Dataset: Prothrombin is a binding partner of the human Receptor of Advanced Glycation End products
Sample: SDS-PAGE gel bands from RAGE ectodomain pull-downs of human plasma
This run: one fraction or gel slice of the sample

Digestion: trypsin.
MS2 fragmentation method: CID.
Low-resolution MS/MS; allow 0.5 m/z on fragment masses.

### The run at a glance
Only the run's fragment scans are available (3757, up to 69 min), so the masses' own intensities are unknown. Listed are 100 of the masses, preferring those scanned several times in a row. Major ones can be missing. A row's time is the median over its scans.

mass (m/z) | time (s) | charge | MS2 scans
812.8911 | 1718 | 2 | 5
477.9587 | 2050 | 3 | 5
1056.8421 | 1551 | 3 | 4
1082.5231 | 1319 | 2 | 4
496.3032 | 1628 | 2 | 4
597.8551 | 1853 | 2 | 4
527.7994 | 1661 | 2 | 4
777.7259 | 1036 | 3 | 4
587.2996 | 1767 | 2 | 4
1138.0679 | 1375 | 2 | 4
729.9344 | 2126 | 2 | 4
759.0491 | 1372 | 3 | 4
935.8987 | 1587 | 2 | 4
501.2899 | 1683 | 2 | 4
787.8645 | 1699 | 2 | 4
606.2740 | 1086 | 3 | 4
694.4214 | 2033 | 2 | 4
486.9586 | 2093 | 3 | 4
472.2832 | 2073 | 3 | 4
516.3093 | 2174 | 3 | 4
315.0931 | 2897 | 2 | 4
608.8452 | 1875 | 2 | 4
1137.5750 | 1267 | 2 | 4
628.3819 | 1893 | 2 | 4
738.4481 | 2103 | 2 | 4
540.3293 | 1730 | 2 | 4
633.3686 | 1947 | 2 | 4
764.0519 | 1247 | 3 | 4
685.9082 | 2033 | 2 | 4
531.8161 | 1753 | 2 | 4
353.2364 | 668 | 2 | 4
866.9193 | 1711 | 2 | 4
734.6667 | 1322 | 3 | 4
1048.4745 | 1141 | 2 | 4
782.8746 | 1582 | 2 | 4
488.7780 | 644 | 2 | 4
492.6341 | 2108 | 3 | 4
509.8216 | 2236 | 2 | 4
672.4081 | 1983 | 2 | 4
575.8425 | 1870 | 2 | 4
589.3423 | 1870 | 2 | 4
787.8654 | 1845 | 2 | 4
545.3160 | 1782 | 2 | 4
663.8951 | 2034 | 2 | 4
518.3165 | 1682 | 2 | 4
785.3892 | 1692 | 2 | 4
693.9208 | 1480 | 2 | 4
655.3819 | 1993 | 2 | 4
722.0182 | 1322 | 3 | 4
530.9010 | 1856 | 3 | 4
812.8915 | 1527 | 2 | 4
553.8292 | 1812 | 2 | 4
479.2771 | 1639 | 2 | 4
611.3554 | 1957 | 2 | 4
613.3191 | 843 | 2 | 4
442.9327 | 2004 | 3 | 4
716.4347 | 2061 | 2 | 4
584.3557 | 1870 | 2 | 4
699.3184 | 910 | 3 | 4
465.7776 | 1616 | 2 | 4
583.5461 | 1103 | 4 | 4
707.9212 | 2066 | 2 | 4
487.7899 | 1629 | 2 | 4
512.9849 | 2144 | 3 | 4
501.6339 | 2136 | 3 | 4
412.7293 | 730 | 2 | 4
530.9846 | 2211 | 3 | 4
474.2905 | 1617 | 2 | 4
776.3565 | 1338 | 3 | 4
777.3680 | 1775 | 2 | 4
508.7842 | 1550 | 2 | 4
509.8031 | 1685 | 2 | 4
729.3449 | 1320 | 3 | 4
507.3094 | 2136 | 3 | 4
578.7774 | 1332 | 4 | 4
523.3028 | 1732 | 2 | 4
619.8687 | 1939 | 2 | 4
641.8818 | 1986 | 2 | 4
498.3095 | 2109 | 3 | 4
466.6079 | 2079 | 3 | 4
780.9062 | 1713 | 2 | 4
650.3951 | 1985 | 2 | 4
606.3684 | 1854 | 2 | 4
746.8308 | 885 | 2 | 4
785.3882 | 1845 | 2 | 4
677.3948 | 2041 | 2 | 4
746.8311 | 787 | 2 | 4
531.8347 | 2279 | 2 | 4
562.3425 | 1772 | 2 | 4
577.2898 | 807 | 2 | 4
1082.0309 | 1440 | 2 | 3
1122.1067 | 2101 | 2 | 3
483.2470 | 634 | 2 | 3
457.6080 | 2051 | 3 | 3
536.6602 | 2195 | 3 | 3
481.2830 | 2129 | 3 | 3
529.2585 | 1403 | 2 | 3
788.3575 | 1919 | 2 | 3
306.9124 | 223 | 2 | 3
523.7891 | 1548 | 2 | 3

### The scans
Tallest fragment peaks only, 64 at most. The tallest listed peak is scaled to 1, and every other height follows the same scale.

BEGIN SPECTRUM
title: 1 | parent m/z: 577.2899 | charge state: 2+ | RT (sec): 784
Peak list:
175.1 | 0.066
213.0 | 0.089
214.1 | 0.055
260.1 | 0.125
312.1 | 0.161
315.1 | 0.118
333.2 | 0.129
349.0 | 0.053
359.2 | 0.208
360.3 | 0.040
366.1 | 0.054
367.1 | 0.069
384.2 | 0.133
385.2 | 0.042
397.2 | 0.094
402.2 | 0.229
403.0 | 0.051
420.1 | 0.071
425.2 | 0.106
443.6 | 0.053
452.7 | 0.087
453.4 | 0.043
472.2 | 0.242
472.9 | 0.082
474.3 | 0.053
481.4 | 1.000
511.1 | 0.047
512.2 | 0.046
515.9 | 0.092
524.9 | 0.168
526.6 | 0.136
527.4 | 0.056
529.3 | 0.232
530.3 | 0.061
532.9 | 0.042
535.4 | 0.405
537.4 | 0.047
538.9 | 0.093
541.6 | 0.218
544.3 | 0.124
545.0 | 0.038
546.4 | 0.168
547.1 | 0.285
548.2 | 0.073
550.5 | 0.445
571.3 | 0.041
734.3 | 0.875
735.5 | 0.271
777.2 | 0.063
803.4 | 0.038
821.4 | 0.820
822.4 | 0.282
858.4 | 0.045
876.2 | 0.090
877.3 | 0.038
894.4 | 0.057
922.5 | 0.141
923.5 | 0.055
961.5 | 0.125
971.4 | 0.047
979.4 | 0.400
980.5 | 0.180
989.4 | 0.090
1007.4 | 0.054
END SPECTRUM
Labelled peaks: [(175.1, "b2"), (260.1, "y2"), (315.1, "b4-18"), (333.2, "b4"), (359.2, "y3"), (360.3, "y3+i"), (402.2, "b5-18"), (403.0, "b5-18+i"), (420.1, "b5"), (452.7, "y8-18(2+)"), (474.3, "y4"), (481.4, "y9-18(2+)"), (524.9, "y10-18(2+)"), (571.3, "y5"), (734.3, "y6"), (735.5, "y6+i"), (777.2, "b8-18"), (803.4, "y7-18"), (821.4, "y7"), (822.4, "y7+i"), (876.2, "b9-18"), (877.3, "b9-18+i"), (894.4, "b9"), (922.5, "y8"), (923.5, "y8+i"), (961.5, "y9-18"), (979.4, "y9"), (980.5, "y9+i"), (989.4, "b10-18"), (1007.4, "b10")]
Candidate sequences:
* SSGTSYPDVLK - confident

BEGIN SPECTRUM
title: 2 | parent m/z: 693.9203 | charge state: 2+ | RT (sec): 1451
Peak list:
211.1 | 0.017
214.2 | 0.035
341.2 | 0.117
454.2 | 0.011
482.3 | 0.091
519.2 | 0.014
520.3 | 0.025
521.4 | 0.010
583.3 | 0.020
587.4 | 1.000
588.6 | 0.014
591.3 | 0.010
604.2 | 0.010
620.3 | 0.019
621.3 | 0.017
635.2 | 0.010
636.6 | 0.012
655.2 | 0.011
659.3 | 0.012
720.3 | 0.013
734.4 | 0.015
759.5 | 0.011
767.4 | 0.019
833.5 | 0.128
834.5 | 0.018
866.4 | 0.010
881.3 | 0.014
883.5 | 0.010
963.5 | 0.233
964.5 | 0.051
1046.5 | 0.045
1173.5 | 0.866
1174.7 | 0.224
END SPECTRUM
Labelled peaks: [(214.2, "b2"), (341.2, "y3"), (454.2, "y4"), (482.3, "y9(2+)"), (583.3, "y5"), (587.4, "y11(2+)"), (620.3, "b6"), (963.5, "y9"), (964.5, "y9+i"), (1046.5, "b10"), (1173.5, "y11"), (1174.7, "y11+i")]
Candidate sequences:
* NVPLPVIAELPPK - confident

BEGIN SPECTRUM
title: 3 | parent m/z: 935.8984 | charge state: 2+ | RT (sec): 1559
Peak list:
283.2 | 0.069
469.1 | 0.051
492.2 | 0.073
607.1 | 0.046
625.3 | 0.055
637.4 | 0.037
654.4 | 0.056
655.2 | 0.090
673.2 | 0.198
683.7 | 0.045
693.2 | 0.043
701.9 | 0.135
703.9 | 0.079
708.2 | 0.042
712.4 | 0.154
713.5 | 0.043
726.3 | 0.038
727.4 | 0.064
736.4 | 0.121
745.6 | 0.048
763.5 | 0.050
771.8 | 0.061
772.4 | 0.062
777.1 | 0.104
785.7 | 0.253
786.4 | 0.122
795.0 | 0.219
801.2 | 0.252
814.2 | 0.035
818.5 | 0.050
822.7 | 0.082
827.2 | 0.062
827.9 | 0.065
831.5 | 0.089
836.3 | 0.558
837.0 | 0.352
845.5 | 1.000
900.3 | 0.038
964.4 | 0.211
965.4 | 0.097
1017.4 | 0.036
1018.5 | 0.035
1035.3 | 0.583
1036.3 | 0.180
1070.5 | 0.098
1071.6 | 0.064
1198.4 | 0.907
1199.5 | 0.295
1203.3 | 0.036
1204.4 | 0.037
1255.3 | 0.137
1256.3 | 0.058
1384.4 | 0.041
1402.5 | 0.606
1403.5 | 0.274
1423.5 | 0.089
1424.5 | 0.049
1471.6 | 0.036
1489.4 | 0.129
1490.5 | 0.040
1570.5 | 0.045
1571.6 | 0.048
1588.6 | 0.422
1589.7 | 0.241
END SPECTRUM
Labelled peaks: [(283.2, "y2"), (469.1, "y4"), (655.2, "y6-18"), (673.2, "y6"), (701.9, "b12(2+)"), (785.7, "b14-18(2+)"), (795.0, "b14(2+)"), (801.2, "b7"), (836.3, "y7"), (845.5, "b15(2+)"), (964.4, "b8"), (965.4, "b8+i"), (1017.4, "b9-18"), (1035.3, "b9"), (1036.3, "b9+i"), (1070.5, "y9"), (1071.6, "y9+i"), (1198.4, "b10"), (1255.3, "b11"), (1256.3, "b11+i"), (1384.4, "b12-18"), (1402.5, "b12"), (1403.5, "b12+i"), (1471.6, "b13-18"), (1489.4, "b13"), (1490.5, "b13+i"), (1570.5, "b14-18"), (1588.6, "b14")]
Candidate sequences:
* HSGEENFYAYGFSVTY - confident

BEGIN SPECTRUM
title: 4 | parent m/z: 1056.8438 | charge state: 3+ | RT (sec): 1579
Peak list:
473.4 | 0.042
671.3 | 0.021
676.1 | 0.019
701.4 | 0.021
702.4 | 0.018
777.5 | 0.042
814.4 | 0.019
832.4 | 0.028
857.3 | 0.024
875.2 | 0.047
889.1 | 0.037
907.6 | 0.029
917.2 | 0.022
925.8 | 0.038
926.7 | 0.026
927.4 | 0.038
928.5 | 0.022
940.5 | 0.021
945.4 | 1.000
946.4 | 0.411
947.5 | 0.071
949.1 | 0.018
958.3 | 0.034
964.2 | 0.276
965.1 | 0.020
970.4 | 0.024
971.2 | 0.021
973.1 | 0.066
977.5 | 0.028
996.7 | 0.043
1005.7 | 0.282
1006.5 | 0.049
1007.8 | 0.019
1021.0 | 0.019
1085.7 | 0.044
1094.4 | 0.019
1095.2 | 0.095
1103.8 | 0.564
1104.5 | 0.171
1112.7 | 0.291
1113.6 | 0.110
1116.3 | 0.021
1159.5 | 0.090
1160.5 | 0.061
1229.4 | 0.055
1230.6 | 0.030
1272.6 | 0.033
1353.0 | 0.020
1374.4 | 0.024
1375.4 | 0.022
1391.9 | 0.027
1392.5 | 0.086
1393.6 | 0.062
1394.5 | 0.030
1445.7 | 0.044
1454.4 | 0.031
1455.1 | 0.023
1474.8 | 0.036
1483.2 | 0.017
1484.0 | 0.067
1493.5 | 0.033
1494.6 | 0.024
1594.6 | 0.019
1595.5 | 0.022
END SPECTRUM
Labelled peaks: [(671.3, "b6"), (777.5, "y7"), (857.3, "b8"), (889.1, "y17(2+)"), (945.4, "y9"), (946.4, "y9+i"), (970.4, "y18(2+)"), (1005.7, "b19(2+)"), (1103.8, "b21-18(2+)"), (1104.5, "y21-17(2+) or y21-18(2+)"), (1112.7, "b21(2+)"), (1116.3, "b11"), (1159.5, "y11"), (1160.5, "y11+i"), (1229.4, "b12"), (1230.6, "b12+i"), (1272.6, "y12"), (1374.4, "b13-18"), (1392.5, "b13"), (1393.6, "b13+i"), (1454.4, "y28(2+)"), (1493.5, "b14"), (1494.6, "b14+i"), (1594.6, "b15"), (1595.5, "b15+i")]
Candidate sequences:
* NFPPSQDASGDLYTTSSQLTLPATQC[Carbamidomethyl]LAGK - confident

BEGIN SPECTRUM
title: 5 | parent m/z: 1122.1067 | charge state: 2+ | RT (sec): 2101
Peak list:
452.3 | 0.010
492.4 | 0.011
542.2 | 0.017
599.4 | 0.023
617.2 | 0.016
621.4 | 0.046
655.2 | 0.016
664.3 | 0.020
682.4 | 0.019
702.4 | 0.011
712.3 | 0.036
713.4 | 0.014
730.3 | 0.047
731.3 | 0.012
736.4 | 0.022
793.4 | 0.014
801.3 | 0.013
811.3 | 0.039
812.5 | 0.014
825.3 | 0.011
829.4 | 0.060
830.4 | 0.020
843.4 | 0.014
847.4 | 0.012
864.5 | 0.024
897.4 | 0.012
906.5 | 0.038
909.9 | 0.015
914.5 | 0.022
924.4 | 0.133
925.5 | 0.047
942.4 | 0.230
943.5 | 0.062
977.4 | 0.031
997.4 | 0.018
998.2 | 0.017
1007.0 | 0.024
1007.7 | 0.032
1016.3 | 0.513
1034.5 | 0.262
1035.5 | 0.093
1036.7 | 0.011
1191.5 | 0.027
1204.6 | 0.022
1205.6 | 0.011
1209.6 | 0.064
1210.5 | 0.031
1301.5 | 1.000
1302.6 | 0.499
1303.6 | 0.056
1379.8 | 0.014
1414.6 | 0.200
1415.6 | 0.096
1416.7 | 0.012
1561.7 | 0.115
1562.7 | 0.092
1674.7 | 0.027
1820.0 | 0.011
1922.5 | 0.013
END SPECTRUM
Labelled peaks: [(621.4, "y5"), (736.4, "y6"), (811.3, "b8-18"), (812.5, "b8-18+i"), (829.4, "b8"), (830.4, "b8+i"), (864.5, "y7"), (914.5, "a9"), (924.4, "b9-18"), (942.4, "b9"), (943.5, "b9+i"), (977.4, "y8"), (1007.0, "y19-18(2+)"), (1016.3, "y19(2+) or y9-18"), (1034.5, "y9"), (1035.5, "y9+i"), (1191.5, "b12-18"), (1204.6, "y11"), (1205.6, "y11+i"), (1209.6, "b12"), (1210.5, "b12+i"), (1301.5, "y12"), (1302.6, "y12+i"), (1414.6, "y13"), (1415.6, "y13+i"), (1561.7, "y14"), (1562.7, "y14+i"), (1674.7, "y15")]
Candidate sequences:
* VLPN[Deamidated]GSLFLPAVGIQDEGIFR - fairly confident

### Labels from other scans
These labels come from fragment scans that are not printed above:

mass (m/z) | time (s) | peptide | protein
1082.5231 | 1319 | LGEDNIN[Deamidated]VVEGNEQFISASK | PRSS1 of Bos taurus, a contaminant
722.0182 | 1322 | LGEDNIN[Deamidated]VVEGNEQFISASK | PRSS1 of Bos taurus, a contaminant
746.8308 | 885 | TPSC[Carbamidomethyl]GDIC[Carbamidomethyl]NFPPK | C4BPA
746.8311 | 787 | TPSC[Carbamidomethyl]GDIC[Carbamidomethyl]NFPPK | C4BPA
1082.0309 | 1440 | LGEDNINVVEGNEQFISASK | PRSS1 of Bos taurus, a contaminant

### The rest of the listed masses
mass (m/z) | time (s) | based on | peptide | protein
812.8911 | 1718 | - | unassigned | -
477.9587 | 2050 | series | probably an ethoxylated polymer, one of a series 44.026 Da apart in neutral mass | -
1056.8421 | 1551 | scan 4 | NFPPSQDASGDLYTTSSQLTLPATQC[Carbamidomethyl]LAGK | IGHA1
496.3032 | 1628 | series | probably an ethoxylated polymer, one of a series 44.026 Da apart in neutral mass | -
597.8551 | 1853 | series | probably an ethoxylated polymer, one of a series 44.026 Da apart in neutral mass | -
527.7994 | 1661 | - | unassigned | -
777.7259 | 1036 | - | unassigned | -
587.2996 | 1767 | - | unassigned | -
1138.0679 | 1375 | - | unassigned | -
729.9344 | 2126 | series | probably an ethoxylated polymer, one of a series 44.026 Da apart in neutral mass | -
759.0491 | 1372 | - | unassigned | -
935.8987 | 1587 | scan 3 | HSGEENFYAYGFSVTY | C4BPA
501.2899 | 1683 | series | probably an ethoxylated polymer, one of a series 44.026 Da apart in neutral mass | -
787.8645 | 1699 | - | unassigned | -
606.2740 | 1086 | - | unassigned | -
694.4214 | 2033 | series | probably an ethoxylated polymer, one of a series 44.026 Da apart in neutral mass | -
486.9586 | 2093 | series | probably an ethoxylated polymer, one of a series 44.026 Da apart in neutral mass | -
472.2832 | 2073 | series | probably an ethoxylated polymer, one of a series 44.026 Da apart in neutral mass | -
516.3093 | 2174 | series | probably an ethoxylated polymer, one of a series 44.026 Da apart in neutral mass | -
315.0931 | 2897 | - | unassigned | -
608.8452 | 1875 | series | probably an ethoxylated polymer, one of a series 44.026 Da apart in neutral mass | -
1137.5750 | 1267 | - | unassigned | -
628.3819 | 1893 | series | probably an ethoxylated polymer, one of a series 44.026 Da apart in neutral mass | -
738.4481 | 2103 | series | probably an ethoxylated polymer, one of a series 44.026 Da apart in neutral mass | -
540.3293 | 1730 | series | probably an ethoxylated polymer, one of a series 44.026 Da apart in neutral mass | -
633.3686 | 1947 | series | probably an ethoxylated polymer, one of a series 44.026 Da apart in neutral mass | -
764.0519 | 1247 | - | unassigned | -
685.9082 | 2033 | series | probably an ethoxylated polymer, one of a series 44.026 Da apart in neutral mass | -
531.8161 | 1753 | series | probably an ethoxylated polymer, one of a series 44.026 Da apart in neutral mass | -
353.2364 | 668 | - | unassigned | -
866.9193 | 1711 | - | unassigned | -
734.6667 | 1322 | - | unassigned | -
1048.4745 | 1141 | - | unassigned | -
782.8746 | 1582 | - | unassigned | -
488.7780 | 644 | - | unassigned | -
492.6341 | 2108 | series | probably an ethoxylated polymer, one of a series 44.026 Da apart in neutral mass | -
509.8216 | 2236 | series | probably an ethoxylated polymer, one of a series 44.026 Da apart in neutral mass | -
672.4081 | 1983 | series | probably an ethoxylated polymer, one of a series 44.026 Da apart in neutral mass | -
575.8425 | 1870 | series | probably an ethoxylated polymer, one of a series 44.026 Da apart in neutral mass | -
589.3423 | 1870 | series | probably an ethoxylated polymer, one of a series 44.026 Da apart in neutral mass | -
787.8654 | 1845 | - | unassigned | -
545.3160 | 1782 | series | probably an ethoxylated polymer, one of a series 44.026 Da apart in neutral mass | -
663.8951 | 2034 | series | probably an ethoxylated polymer, one of a series 44.026 Da apart in neutral mass | -
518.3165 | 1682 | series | probably an ethoxylated polymer, one of a series 44.026 Da apart in neutral mass | -
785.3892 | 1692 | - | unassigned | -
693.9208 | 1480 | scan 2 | NVPLPVIAELPPK | IGHM (or a close relative)
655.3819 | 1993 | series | probably an ethoxylated polymer, one of a series 44.026 Da apart in neutral mass | -
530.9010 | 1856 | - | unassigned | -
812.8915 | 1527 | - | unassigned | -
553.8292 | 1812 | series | probably an ethoxylated polymer, one of a series 44.026 Da apart in neutral mass | -
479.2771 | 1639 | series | probably an ethoxylated polymer, one of a series 44.026 Da apart in neutral mass | -
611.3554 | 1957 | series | probably an ethoxylated polymer, one of a series 44.026 Da apart in neutral mass | -
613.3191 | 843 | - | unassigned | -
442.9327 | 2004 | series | probably an ethoxylated polymer, one of a series 44.026 Da apart in neutral mass | -
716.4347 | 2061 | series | probably an ethoxylated polymer, one of a series 44.026 Da apart in neutral mass | -
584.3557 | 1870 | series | probably an ethoxylated polymer, one of a series 44.026 Da apart in neutral mass | -
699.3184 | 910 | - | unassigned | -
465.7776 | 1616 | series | probably an ethoxylated polymer, one of a series 44.026 Da apart in neutral mass | -
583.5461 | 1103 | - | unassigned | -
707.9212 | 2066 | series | probably an ethoxylated polymer, one of a series 44.026 Da apart in neutral mass | -
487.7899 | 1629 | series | probably an ethoxylated polymer, one of a series 44.026 Da apart in neutral mass | -
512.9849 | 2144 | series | probably an ethoxylated polymer, one of a series 44.026 Da apart in neutral mass | -
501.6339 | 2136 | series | probably an ethoxylated polymer, one of a series 44.026 Da apart in neutral mass | -
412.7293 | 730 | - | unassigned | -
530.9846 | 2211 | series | probably an ethoxylated polymer, one of a series 44.026 Da apart in neutral mass | -
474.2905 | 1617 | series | probably an ethoxylated polymer, one of a series 44.026 Da apart in neutral mass | -
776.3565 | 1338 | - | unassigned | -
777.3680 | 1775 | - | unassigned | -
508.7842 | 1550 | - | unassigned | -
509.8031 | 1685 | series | probably an ethoxylated polymer, one of a series 44.026 Da apart in neutral mass | -
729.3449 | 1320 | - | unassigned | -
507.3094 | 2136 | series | probably an ethoxylated polymer, one of a series 44.026 Da apart in neutral mass | -
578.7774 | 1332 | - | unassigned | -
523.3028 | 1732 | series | probably an ethoxylated polymer, one of a series 44.026 Da apart in neutral mass | -
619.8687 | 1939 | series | probably an ethoxylated polymer, one of a series 44.026 Da apart in neutral mass | -
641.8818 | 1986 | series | probably an ethoxylated polymer, one of a series 44.026 Da apart in neutral mass | -
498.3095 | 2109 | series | probably an ethoxylated polymer, one of a series 44.026 Da apart in neutral mass | -
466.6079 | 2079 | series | probably an ethoxylated polymer, one of a series 44.026 Da apart in neutral mass | -
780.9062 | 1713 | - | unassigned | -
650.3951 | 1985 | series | probably an ethoxylated polymer, one of a series 44.026 Da apart in neutral mass | -
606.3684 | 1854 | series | probably an ethoxylated polymer, one of a series 44.026 Da apart in neutral mass | -
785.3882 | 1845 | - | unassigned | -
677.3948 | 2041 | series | probably an ethoxylated polymer, one of a series 44.026 Da apart in neutral mass | -
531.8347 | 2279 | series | probably an ethoxylated polymer, one of a series 44.026 Da apart in neutral mass | -
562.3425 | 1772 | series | probably an ethoxylated polymer, one of a series 44.026 Da apart in neutral mass | -
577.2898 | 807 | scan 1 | SSGTSYPDVLK | PRSS1 of Bos taurus, a contaminant
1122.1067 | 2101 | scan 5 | VLPN[Deamidated]GSLFLPAVGIQDEGIFR | AGER
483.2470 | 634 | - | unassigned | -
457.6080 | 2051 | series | probably an ethoxylated polymer, one of a series 44.026 Da apart in neutral mass | -
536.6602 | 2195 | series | probably an ethoxylated polymer, one of a series 44.026 Da apart in neutral mass | -
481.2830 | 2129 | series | probably an ethoxylated polymer, one of a series 44.026 Da apart in neutral mass | -
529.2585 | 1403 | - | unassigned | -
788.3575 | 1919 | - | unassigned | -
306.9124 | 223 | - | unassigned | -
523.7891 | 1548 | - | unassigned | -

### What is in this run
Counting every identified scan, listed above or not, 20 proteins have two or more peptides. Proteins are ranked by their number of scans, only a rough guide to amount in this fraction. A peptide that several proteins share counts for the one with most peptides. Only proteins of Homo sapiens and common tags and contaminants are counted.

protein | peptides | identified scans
Serine protease 1 (PRSS1, P00760, Bos taurus), a common contaminant | 39 | 134
C4b-binding protein alpha chain (C4BPA, P04003) | 37 | 121
Albumin (ALB, P02768) | 38 | 90
Prothrombin (F2, P00734) | 20 | 46
Immunoglobulin heavy constant mu (IGHM, P01871) | 15 | 40
Immunoglobulin heavy constant alpha 1 (IGHA1, P01876) | 15 | 35
Vitamin K-dependent protein S (PROS1, P07225) | 12 | 28
Advanced glycosylation end product-specific receptor (AGER, Q15109) | 8 | 27
Fibrinogen alpha chain (FGA, P02671) | 9 | 14
Protein Z-dependent protease inhibitor (SERPINA10, Q9UK55) | 8 | 12
Albumin (ALB, P02769, Bos taurus), a common contaminant | 5 | 10
Keratin, type II cytoskeletal 1 (KRT1, P04264), a common contaminant | 6 | 8
Kininogen-1 (KNG1, P01042) | 5 | 7
Keratin, type I cytoskeletal 9 (KRT9, P35527), a common contaminant | 4 | 5
Histidine-rich glycoprotein (HRG, P04196) | 2 | 4
Chymotrypsinogen A (P00766, Bos taurus), a common contaminant | 2 | 4
Coagulation factor IX (F9, P00740) | 2 | 3
Thrombospondin-1 (THBS1, P07996) | 2 | 3
Vitronectin (VTN, P04004) | 2 | 3
Vitamin K-dependent protein Z (PROZ, P22891) | 2 | 3